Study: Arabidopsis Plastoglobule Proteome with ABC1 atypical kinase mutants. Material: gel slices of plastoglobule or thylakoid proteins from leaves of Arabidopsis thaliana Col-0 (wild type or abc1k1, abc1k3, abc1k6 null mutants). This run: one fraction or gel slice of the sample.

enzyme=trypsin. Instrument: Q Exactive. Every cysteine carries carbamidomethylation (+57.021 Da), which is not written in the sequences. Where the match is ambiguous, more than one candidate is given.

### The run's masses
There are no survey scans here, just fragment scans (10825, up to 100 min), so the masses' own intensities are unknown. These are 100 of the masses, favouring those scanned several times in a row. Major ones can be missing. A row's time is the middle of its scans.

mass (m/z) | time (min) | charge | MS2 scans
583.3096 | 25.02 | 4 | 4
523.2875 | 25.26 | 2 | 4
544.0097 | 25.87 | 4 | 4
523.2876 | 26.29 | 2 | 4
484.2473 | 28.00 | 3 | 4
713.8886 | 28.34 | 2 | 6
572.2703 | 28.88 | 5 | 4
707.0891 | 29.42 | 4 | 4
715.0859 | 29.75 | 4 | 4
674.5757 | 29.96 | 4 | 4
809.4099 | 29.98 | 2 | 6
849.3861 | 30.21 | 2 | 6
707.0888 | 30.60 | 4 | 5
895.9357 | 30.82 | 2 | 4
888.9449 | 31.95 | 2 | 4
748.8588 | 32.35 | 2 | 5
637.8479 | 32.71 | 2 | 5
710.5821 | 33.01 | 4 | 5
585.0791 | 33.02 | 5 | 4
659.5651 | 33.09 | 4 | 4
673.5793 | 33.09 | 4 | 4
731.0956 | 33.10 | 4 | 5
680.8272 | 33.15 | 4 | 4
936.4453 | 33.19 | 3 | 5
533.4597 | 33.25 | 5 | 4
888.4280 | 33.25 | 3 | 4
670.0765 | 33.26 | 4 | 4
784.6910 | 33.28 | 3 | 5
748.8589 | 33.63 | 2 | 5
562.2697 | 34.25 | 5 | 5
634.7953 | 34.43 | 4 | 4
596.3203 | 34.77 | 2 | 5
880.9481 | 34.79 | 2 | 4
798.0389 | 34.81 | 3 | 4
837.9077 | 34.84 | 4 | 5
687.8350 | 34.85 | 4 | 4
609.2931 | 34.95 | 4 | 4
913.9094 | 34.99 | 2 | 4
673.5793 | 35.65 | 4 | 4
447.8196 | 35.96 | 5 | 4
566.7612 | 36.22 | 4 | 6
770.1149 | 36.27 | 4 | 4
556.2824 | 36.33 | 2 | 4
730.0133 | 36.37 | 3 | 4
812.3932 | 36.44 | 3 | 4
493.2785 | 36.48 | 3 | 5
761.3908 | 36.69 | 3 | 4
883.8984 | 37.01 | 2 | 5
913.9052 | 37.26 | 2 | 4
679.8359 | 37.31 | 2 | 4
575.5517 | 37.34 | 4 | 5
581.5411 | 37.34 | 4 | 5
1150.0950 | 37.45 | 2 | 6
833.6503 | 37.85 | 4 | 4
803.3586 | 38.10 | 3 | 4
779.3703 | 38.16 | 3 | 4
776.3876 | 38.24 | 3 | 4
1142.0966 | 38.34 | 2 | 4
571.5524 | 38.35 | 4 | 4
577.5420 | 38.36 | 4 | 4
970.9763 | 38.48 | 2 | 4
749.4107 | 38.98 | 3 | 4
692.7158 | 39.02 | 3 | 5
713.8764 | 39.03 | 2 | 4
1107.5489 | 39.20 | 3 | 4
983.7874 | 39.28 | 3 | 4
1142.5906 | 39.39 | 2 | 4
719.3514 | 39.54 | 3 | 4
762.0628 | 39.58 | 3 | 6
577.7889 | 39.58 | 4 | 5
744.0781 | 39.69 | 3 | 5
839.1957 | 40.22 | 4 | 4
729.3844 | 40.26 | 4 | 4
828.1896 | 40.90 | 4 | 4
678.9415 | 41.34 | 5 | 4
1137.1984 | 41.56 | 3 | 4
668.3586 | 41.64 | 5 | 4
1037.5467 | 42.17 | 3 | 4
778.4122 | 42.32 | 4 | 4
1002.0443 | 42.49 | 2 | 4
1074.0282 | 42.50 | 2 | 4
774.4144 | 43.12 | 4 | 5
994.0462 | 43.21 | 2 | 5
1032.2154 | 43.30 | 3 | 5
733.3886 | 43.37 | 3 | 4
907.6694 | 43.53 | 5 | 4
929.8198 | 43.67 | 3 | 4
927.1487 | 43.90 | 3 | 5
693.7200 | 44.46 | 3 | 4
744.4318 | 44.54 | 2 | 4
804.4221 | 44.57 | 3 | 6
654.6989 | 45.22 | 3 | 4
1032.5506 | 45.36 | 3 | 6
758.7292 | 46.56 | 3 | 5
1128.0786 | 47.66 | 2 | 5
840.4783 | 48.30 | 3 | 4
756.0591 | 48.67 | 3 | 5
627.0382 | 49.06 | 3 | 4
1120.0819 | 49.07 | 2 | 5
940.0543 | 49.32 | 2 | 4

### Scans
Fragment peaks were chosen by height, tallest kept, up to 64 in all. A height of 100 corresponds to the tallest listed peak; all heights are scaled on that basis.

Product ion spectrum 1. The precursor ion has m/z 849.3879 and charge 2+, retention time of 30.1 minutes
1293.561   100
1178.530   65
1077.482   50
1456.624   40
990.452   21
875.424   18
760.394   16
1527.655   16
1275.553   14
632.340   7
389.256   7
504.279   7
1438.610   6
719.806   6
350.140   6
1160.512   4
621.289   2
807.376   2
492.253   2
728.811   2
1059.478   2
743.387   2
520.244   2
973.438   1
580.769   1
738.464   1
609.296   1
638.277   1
Candidate sequences:
1) GLAYDTSDDQQDITR, very high, 99%
Protein: Ribulose bisphosphate carboxylase/oxygenase activase, chloroplastic (RCA, P10896)
Annotated peaks:
1293.561   100 [y11+]
1178.530   65 [y10+]
1077.482   50 [y9+]
1456.624   40 [y12+]
990.452   21 [y8+]
875.424   18 [y7+]
760.394   16 [y6+]
1527.655   16 [y13+]
1275.553   14 [y11-H2O+]
632.340   7 [y5+]
389.256   7 [y3+]
504.279   7 [y4+]
1438.610   6 [y12-H2O+]
719.806   6 [y12-H2O++]
350.140   6 [unknown]
1160.512   4 [y10-H2O+]
621.289   2 [b6+]
807.376   2 [unknown]
492.253   2 [unknown]
728.811   2 [y12++]
1059.478   2 [y9-H2O+]
743.387   2 [unknown]
520.244   2 [b5+]
973.438   1 [unknown]
580.769   1 [y10-H2O++]
738.464   1 [unknown]
609.296   1 [unknown]
638.277   1 [y11-H2O++]

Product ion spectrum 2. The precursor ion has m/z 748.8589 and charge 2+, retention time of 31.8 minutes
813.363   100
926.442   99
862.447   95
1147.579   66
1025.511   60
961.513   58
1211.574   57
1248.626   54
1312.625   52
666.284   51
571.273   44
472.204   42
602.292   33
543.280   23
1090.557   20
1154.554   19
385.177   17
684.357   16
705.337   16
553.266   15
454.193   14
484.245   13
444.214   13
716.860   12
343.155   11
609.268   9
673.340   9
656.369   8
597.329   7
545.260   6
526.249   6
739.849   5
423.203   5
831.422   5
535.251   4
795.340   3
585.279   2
Candidate sequences:
1) SPTGEVIFGGETM(+15.99)R, very high, 99%
Protein: Photosystem II CP43 reaction center protein (psbC, P56778)
Annotated peaks:
813.363   100 [y7+]
926.442   99 [y8+]
862.447   95 [y8-CH4SO+]
1147.579   66 [y11-CH4SO+]
1025.511   60 [y9+]
961.513   58 [y9-CH4SO+]
1211.574   57 [y11+]
1248.626   54 [y12-CH4SO+]
1312.625   52 [y12+]
666.284   51 [y6+]
571.273   44 [b6+]
472.204   42 [b5+]
602.292   33 [y6-CH4SO+]
543.280   23 [a6+]
1090.557   20 [y10-CH4SO+]
1154.554   19 [y10+]
385.177   17 [unknown]
684.357   16 [b7+]
705.337   16 [y13++]
553.266   15 [b6-H2O+]
454.193   14 [b5-H2O+]
484.245   13 [unknown]
444.214   13 [unknown]
716.860   12 [precursor-CH4SO++]
343.155   11 [unknown]
609.268   9 [y5+]
673.340   9 [y13-CH4SO++]
656.369   8 [unknown]
597.329   7 [int PTGEVI]
545.260   6 [unknown]
526.249   6 [unknown]
739.849   5 [precursor-H2O++]
423.203   5 [y3+]
831.422   5 [b8+]
535.251   4 [unknown]
795.340   3 [y7-H2O+]
585.279   2 [unknown]

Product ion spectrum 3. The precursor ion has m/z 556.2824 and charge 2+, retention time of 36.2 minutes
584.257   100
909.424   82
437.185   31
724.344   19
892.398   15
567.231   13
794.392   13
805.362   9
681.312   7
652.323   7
Candidate sequences:
1) NAHNFPLDLA, very high, 99%
Protein: Photosystem II protein D1 (psbA, P83755)
Annotated peaks:
584.257   100 [b5+]
909.424   82 [b8+]
437.185   31 [b4+]
724.344   19 [unknown]
892.398   15 [b8-NH3+]
567.231   13 [b5-NH3+]
794.392   13 [b7+]
805.362   9 [unknown]
681.312   7 [b6+]
652.323   7 [unknown]

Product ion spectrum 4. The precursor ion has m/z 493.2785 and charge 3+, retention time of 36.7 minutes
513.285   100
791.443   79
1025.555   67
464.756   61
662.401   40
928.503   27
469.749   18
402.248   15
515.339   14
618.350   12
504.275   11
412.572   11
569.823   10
Candidate sequences:
1) EIPLPHEFILNR, very high, 99%
Protein: Photosystem I P700 chlorophyll a apoprotein A1 (psaA, P56766)
Annotated peaks:
513.285   100 [y8++]
791.443   79 [y6+]
1025.555   67 [y8+]
464.756   61 [y7++]
662.401   40 [y5+]
928.503   27 [y7+]
469.749   18 [unknown]
402.248   15 [y3+]
515.339   14 [unknown]
618.350   12 [y10++]
504.275   11 [y8-H2O++]
412.572   11 [y10+++]
569.823   10 [y9++]

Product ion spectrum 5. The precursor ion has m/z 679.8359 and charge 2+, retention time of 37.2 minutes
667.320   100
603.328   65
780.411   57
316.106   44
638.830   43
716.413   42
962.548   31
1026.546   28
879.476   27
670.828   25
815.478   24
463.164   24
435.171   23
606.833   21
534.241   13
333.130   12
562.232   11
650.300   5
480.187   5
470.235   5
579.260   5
Candidate sequences:
1) QGM(+15.99)FVIPFM(+15.99)TR, high, 90%
Protein: Photosystem II CP47 reaction center protein (psbB, P56777)
Annotated peaks:
667.320   100 [y5+]
603.328   65 [y5-CH4SO+]
780.411   57 [y6+]
316.106   44 [unknown]
638.830   43 [unknown]
716.413   42 [y6-CH4SO+]
962.548   31 [y8-CH4SO+]
1026.546   28 [y8+]
879.476   27 [y7+]
670.828   25 [precursor-H2O++]
815.478   24 [y7-CH4SO+]
463.164   24 [b4-NH3+]
435.171   23 [unknown]
606.833   21 [unknown]
534.241   13 [unknown]
333.130   12 [unknown]
562.232   11 [b5-NH3+]
650.300   5 [y5-NH3+]
480.187   5 [b4+]
470.235   5 [unknown]
579.260   5 [b5+]

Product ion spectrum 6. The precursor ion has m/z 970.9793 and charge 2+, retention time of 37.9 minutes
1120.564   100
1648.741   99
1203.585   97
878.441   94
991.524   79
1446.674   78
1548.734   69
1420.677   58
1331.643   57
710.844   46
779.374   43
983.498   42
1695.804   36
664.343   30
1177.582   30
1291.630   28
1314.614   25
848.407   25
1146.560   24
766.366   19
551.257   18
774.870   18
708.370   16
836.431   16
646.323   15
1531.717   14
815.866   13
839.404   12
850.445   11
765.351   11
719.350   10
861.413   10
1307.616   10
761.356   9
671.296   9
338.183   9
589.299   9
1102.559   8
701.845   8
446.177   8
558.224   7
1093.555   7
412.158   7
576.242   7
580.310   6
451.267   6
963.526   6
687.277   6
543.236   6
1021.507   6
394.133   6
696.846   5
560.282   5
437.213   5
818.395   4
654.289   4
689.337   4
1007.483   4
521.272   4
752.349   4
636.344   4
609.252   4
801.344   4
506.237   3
Candidate sequences:
1) LGEHNIDVLEGNEQFIN, very high, 99%
Protein: Trypsin (P00761, Sus scrofa), a common contaminant
Annotated peaks:
1120.564   100 [b10+]
1648.741   99 [unknown]
1203.585   97 [unknown]
878.441   94 [b8+]
991.524   79 [b9+]
1446.674   78 [unknown]
1548.734   69 [b14+]
1420.677   58 [b13+]
1331.643   57 [unknown]
710.844   46 [b13++]
779.374   43 [b7+]
983.498   42 [unknown]
1695.804   36 [b15+]
664.343   30 [b6+]
1177.582   30 [b11+]
1291.630   28 [b12+]
1314.614   25 [unknown]
848.407   25 [b15++]
1146.560   24 [unknown]
766.366   19 [b14-NH3++]
551.257   18 [b5+]
774.870   18 [b14++]
708.370   16 [unknown]
836.431   16 [unknown]
646.323   15 [b12++]
1531.717   14 [b14-NH3+]
815.866   13 [unknown]
839.404   12 [b15-H2O++]
850.445   11 [a8+]
765.351   11 [unknown]
719.350   10 [unknown]
861.413   10 [b8-NH3+]
1307.616   10 [unknown]
761.356   9 [b7-H2O+]
671.296   9 [unknown]
338.183   9 [unknown]
589.299   9 [b11++]
1102.559   8 [b10-H2O+]
701.845   8 [b13-H2O++]
446.177   8 [unknown]
558.224   7 [unknown]
1093.555   7 [unknown]
412.158   7 [unknown]
576.242   7 [unknown]
580.310   6 [unknown]
451.267   6 [unknown]
963.526   6 [a9+]
687.277   6 [unknown]
543.236   6 [unknown]
1021.507   6 [unknown]
394.133   6 [unknown]
696.846   5 [unknown]
560.282   5 [unknown]
437.213   5 [b4+]
818.395   4 [unknown]
654.289   4 [unknown]
689.337   4 [unknown]
1007.483   4 [unknown]
521.272   4 [y4+]
752.349   4 [unknown]
636.344   4 [unknown]
609.252   4 [unknown]
801.344   4 [unknown]
506.237   3 [unknown]

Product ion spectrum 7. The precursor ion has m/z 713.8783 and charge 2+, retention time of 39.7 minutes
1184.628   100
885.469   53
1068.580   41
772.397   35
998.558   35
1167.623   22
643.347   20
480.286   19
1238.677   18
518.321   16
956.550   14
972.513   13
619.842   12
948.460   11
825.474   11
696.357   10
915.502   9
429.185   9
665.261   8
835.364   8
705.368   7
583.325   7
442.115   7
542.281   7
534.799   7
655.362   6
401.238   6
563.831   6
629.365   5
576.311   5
Candidate sequences:
1) LEGELLEYYGLK, very high, 99%
Protein: Protein CHUP1, chloroplastic (CHUP1, Q9LI74)
Annotated peaks:
1184.628   100 [y10+]
885.469   53 [y7+]
1068.580   41 [unknown]
772.397   35 [y6+]
998.558   35 [y8+]
1167.623   22 [unknown]
643.347   20 [y5+]
480.286   19 [y4+]
1238.677   18 [unknown]
518.321   16 [unknown]
956.550   14 [unknown]
972.513   13 [unknown]
619.842   12 [unknown]
948.460   11 [unknown]
825.474   11 [unknown]
696.357   10 [unknown]
915.502   9 [unknown]
429.185   9 [unknown]
665.261   8 [unknown]
835.364   8 [unknown]
705.368   7 [precursor-NH3++]
583.325   7 [unknown]
442.115   7 [unknown]
542.281   7 [b5+]
534.799   7 [unknown]
655.362   6 [b6+]
401.238   6 [unknown]
563.831   6 [unknown]
629.365   5 [unknown]
576.311   5 [unknown]

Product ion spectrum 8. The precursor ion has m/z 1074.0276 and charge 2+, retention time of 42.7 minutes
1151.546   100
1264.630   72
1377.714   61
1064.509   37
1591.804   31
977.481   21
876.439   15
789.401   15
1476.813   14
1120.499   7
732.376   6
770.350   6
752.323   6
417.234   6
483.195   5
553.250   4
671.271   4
Candidate sequences:
1) TSYGFDVLLSSTSGPAFNAGR, very high, 99%
Protein: Photosystem I P700 chlorophyll a apoprotein A2 (psaB, P56767)
Annotated peaks:
1151.546   100 [y12+]
1264.630   72 [y13+]
1377.714   61 [y14+]
1064.509   37 [y11+]
1591.804   31 [y16+]
977.481   21 [y10+]
876.439   15 [y9+]
789.401   15 [y8+]
1476.813   14 [unknown]
1120.499   7 [unknown]
732.376   6 [y7+]
770.350   6 [b7+]
752.323   6 [b7-H2O+]
417.234   6 [unknown]
483.195   5 [unknown]
553.250   4 [unknown]
671.271   4 [b6+]

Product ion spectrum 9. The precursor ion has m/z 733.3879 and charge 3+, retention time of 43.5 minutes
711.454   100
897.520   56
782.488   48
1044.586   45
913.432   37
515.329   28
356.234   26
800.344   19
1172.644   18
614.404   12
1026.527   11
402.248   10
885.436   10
Candidate sequences:
1) ALGEAQDDILQFDAPVLINR, very high, 99%
Protein: Lipoxygenase 2, chloroplastic (LOX2, P38418)
Annotated peaks:
711.454   100 [y6+]
897.520   56 [y8+]
782.488   48 [y7+]
1044.586   45 [y9+]
913.432   37 [b9+]
515.329   28 [y4+]
356.234   26 [y6++]
800.344   19 [b8+]
1172.644   18 [y10+]
614.404   12 [y5+]
1026.527   11 [b10+]
402.248   10 [y3+]
885.436   10 [a9+]

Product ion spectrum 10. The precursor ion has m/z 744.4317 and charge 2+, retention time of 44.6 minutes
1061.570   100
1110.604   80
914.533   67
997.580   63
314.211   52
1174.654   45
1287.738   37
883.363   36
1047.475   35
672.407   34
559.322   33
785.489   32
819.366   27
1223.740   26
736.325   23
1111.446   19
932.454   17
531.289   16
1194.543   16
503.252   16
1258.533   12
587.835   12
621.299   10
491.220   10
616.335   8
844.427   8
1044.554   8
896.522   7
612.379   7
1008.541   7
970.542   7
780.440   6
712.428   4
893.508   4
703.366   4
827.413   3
Candidate sequences:
1) TVLIM(+15.99)ELINNIAK, very high, 99%
Protein: ATP synthase subunit beta, chloroplastic (atpB, P19366)
Annotated peaks:
1061.570   100 [y9+]
1110.604   80 [unknown]
914.533   67 [y8+]
997.580   63 [unknown]
314.211   52 [b3+]
1174.654   45 [y10+]
1287.738   37 [y11+]
883.363   36 [unknown]
1047.475   35 [unknown]
672.407   34 [y6+]
559.322   33 [y5+]
785.489   32 [y7+]
819.366   27 [unknown]
1223.740   26 [y11-CH4SO+]
736.325   23 [unknown]
1111.446   19 [unknown]
932.454   17 [unknown]
531.289   16 [y9++]
1194.543   16 [unknown]
503.252   16 [int LIM(+15.99)E]
1258.533   12 [unknown]
587.835   12 [y10++]
621.299   10 [unknown]
491.220   10 [unknown]
616.335   8 [unknown]
844.427   8 [unknown]
1044.554   8 [unknown]
896.522   7 [y8-H2O+]
612.379   7 [unknown]
1008.541   7 [unknown]
970.542   7 [unknown]
780.440   6 [unknown]
712.428   4 [precursor-CH4SO++]
893.508   4 [unknown]
703.366   4 [b6+]
827.413   3 [unknown]

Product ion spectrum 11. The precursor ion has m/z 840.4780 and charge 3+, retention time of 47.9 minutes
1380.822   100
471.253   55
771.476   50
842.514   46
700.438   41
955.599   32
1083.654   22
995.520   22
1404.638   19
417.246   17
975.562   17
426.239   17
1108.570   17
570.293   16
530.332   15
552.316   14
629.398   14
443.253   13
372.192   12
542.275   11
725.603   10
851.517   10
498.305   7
Candidate sequences:
1) AGATAVVPETLEPSLQLAAAVLAQAK, high, 90%
Protein: K(+) efflux antiporter 1, chloroplastic (KEA1, Q9ZTZ7) (or a close relative)
Annotated peaks:
1380.822   100 [y14+]
471.253   55 [b6+]
771.476   50 [y8+]
842.514   46 [y9+]
700.438   41 [y7+]
955.599   32 [y10+]
1083.654   22 [y11+]
995.520   22 [unknown]
1404.638   19 [unknown]
417.246   17 [y4+]
975.562   17 [y19++]
426.239   17 [int PSLQ]
1108.570   17 [unknown]
570.293   16 [unknown]
530.332   15 [y5+]
552.316   14 [b7-H2O+]
629.398   14 [y6+]
443.253   13 [unknown]
372.192   12 [b5+]
542.275   11 [unknown]
725.603   10 [unknown]
851.517   10 [unknown]
498.305   7 [unknown]

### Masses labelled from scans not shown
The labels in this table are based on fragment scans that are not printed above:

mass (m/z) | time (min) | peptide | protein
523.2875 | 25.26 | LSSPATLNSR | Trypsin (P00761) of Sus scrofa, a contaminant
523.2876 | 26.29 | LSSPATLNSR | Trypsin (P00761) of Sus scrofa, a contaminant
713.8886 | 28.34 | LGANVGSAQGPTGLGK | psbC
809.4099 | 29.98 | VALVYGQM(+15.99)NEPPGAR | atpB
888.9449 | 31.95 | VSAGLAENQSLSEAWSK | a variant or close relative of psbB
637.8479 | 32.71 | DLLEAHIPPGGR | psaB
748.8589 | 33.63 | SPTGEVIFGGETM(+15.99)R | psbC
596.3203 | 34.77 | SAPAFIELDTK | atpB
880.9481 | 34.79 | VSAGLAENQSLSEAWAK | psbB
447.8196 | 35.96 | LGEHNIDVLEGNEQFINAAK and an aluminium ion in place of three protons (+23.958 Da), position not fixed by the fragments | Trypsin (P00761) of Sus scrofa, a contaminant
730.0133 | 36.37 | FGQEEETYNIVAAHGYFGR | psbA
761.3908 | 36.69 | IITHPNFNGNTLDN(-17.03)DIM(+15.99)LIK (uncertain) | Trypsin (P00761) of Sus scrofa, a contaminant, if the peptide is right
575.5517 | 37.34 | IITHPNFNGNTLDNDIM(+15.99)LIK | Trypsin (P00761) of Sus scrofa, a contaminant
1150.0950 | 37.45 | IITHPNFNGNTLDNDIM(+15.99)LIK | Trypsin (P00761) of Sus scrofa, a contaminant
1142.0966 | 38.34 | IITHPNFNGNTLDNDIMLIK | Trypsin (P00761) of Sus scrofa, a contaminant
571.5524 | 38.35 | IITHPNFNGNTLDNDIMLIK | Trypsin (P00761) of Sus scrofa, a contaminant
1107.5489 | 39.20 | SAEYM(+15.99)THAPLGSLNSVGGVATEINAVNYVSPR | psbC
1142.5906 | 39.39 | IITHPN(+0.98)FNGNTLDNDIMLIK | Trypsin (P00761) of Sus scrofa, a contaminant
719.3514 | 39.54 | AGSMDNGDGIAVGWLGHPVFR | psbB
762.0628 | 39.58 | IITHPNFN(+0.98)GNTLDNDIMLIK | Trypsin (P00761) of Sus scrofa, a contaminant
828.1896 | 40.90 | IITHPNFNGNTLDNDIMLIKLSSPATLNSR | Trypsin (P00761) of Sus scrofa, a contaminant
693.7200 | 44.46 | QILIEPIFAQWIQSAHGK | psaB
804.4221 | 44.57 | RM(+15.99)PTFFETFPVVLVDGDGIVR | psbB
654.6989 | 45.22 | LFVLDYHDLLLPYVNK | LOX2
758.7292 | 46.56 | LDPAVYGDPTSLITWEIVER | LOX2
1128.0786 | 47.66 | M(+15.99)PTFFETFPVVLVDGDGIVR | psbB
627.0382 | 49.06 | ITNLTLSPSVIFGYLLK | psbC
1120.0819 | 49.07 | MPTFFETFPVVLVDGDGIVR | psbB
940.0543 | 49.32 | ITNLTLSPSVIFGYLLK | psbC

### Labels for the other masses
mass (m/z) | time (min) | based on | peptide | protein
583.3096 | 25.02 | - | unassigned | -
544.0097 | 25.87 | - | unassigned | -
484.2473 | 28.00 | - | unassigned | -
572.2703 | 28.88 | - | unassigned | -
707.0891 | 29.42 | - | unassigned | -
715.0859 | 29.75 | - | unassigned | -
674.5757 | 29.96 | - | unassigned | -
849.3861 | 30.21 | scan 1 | GLAYDTSDDQQDITR | RCA
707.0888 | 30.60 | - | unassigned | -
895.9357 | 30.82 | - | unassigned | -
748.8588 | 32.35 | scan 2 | SPTGEVIFGGETM(+15.99)R | psbC
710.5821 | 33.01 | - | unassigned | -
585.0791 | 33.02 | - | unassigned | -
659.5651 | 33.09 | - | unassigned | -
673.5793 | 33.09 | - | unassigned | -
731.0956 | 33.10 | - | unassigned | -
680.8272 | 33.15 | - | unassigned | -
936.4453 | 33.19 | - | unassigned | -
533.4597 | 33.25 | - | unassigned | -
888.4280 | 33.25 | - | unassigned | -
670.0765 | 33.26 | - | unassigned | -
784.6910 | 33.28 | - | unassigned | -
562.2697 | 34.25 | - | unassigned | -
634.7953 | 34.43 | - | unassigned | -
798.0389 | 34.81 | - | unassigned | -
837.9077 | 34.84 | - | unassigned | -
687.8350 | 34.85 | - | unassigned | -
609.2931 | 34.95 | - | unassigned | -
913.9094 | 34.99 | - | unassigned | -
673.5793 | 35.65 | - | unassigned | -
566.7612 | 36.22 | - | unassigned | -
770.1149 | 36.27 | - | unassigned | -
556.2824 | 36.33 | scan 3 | NAHNFPLDLA | psbA
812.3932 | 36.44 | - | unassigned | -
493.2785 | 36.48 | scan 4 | EIPLPHEFILNR | psaA
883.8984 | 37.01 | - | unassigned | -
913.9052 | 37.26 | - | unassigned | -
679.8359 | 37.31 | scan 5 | QGM(+15.99)FVIPFM(+15.99)TR | psbB
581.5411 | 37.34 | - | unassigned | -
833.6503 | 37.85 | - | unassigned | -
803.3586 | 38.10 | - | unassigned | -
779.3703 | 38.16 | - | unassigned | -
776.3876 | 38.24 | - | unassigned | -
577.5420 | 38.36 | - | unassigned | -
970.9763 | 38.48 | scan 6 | LGEHNIDVLEGNEQFIN | Trypsin (P00761) of Sus scrofa, a contaminant
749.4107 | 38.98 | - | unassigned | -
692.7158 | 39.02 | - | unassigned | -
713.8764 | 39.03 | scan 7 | LEGELLEYYGLK | CHUP1
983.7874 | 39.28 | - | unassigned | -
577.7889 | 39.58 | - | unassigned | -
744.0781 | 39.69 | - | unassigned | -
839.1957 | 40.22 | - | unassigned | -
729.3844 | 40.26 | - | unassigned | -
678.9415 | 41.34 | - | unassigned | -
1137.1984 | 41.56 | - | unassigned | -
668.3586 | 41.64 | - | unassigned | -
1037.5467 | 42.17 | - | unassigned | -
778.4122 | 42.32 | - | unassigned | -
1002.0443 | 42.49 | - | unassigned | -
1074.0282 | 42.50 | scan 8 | TSYGFDVLLSSTSGPAFNAGR | psaB
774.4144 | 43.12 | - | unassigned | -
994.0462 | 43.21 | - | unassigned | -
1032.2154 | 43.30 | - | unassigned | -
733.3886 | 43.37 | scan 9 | ALGEAQDDILQFDAPVLINR | LOX2
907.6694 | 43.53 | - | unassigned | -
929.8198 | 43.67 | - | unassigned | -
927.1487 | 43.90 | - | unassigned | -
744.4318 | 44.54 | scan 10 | TVLIM(+15.99)ELINNIAK | atpB
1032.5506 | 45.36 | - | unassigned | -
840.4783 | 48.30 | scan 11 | AGATAVVPETLEPSLQLAAAVLAQAK | KEA1 (or a close relative)
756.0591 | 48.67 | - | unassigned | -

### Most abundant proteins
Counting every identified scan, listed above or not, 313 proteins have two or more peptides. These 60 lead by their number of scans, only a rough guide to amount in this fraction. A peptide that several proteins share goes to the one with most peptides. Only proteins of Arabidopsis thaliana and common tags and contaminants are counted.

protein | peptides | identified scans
Trypsin (P00761, Sus scrofa), a common contaminant | 32 | 509
Photosystem II CP47 reaction center protein (psbB, P56777) | 24 | 146
Lipoxygenase 2, chloroplastic (LOX2, P38418) | 44 | 106
Photosystem II CP43 reaction center protein (psbC, P56778) | 20 | 101
Ribulose bisphosphate carboxylase/oxygenase activase, chloroplastic (RCA, P10896) | 27 | 95
DExH-box ATP-dependent RNA helicase DExH12 (BRR2A, Q9SYP1) | 48 | 71
Photosystem I P700 chlorophyll a apoprotein A1 (psaA, P56766) | 25 | 66
Photosystem I P700 chlorophyll a apoprotein A2 (psaB, P56767) | 16 | 51
Glutamate synthase 1 [NADH], chloroplastic (GLT1, Q9LV03) | 34 | 48
ATP synthase subunit beta, chloroplastic (atpB, P19366) | 16 | 44
Pre-mRNA-processing-splicing factor 8A (PRP8A, Q9SSD2) | 29 | 40
COP1-interactive protein 1 (CIP1, F4JZY1) | 31 | 38
Ferredoxin-dependent glutamate synthase 1, chloroplastic/mitochondrial (GLU1, Q9ZNZ7) | 28 | 35
Protein TIC 214 (TIC214, P56785) | 24 | 34
Photosystem II D2 protein (psbD, P56761) | 9 | 32
Clathrin heavy chain 2 (CHC2, Q0WLB5) | 27 | 31
Ribulose bisphosphate carboxylase large chain (rbcL, O03042) | 15 | 28
ATP-dependent zinc metalloprotease FTSH 2, chloroplastic (FTSH2, O80860) | 17 | 25
Chaperone protein ClpC1, chloroplastic (CLPC1, Q9FI56) | 17 | 25
K(+) efflux antiporter 1, chloroplastic (KEA1, Q9ZTZ7) | 16 | 25
DNA-directed RNA polymerase subunit beta'' (rpoC2, P56764) | 19 | 22
Nuclear pore complex protein GP210 (GB210, F4KHD8) | 18 | 22
Translocase of chloroplast 159, chloroplastic (TOC159, O81283) | 18 | 21
ATP synthase subunit alpha, chloroplastic (atpA, P56757) | 8 | 21
ATP-dependent zinc metalloprotease FTSH 11, chloroplastic/mitochondrial (FTSH11, Q9FGM0) | 15 | 19
Nuclear-pore anchor (NUA, A4GSN8) | 16 | 18
Coatomer subunit alpha-2 (At2g21390, Q9SJT9) | 15 | 18
Protein TIC110, chloroplastic (TIC110, Q8LPR9) | 15 | 16
Protein Ycf2 (ycf2-A, P56786) | 14 | 16
Probable nucleolar protein 5-2 (NOP5-2, Q9MAB3) | 13 | 16
Sister chromatid cohesion protein PDS5 homolog C (PDS5C, Q8GUP3) | 12 | 16
Sister chromatid cohesion protein PDS5 homolog A (PDS5A, B6EUB3) | 14 | 15
Brefeldin A-inhibited guanine nucleotide-exchange protein 5 (BIG5, F4IXW2) | 14 | 15
Protein translocase subunit SECA1, chloroplastic (SECA1, Q9SYI0) | 11 | 15
Keratin, type I cytoskeletal 10 (KRT10, P13645, Homo sapiens), a common contaminant | 11 | 15
WIT1/2 N-terminal helical bundle domain-containing protein (AXX17_At2g28560, A0A178VW20) | 13 | 14
Protein CELLULOSE SYNTHASE INTERACTIVE 1 (CSI1, F4IIM1) | 11 | 14
Polyprotein of EF-Ts, chloroplastic (PETs, Q9SZD6) | 11 | 14
Keratin, type II cytoskeletal 1 (KRT1, P04264, Homo sapiens), a common contaminant | 11 | 14
ATP-dependent zinc metalloprotease FTSH 1, chloroplastic (FTSH1, Q39102) | 9 | 14
Nuclear pore complex protein NUP205 (NUP205, F4KBW6) | 13 | 13
Magnesium-chelatase subunit ChlH, chloroplastic (CHLH, Q9FNB0) | 12 | 13
Transcription elongation factor SPT6 homolog (SPT6, A8MS85) | 11 | 13
Protein ILITYHIA (ILA, F4I893) | 11 | 13
UDP-glucose:glycoprotein glucosyltransferase (UGGT, Q0WL80) | 10 | 13
Alpha-glucan water dikinase 1, chloroplastic (GWD1, Q9SAC6) | 12 | 12
Acetyl-coenzyme A carboxylase carboxyl transferase subunit alpha, chloroplastic (CAC3, Q9LD43) | 11 | 12
ATP-dependent zinc metalloprotease FTSH 5, chloroplastic (FTSH5, Q9FH02) | 8 | 12
Rhodanese-like domain-containing protein 4, chloroplastic (STR4, Q9M158) | 8 | 12
rRNA biogenesis protein RRP5 (RRP5, F4J8K6) | 11 | 11
Pleckstrin homology (PH) domain-containing protein (DL4605C, F4JNE2) | 11 | 11
Transketolase-1, chloroplastic (TKL-1, Q8RWV0) | 10 | 11
ABC transporter G family member 36 (ABCG36, Q9XIE2) | 10 | 11
Calcium-dependent lipid-binding family protein (At1g48090, A0A1P8AMQ1) | 10 | 11
Protein TIC 62, chloroplastic (TIC62, Q8H0U5) | 8 | 11
Eukaryotic initiation factor 4A-1 (EIF4A1, P41376) (or a close relative) | 6 | 11
Photosystem II protein D1 (psbA, P83755) | 6 | 11
Triose phosphate/phosphate translocator TPT, chloroplastic (TPT, Q9ZSR7) | 3 | 11
Heat shock protein 90-5, chloroplastic (HSP90-5, Q9SIF2) | 10 | 10
Allene oxide synthase, chloroplastic (CYP74A, Q96242) | 10 | 10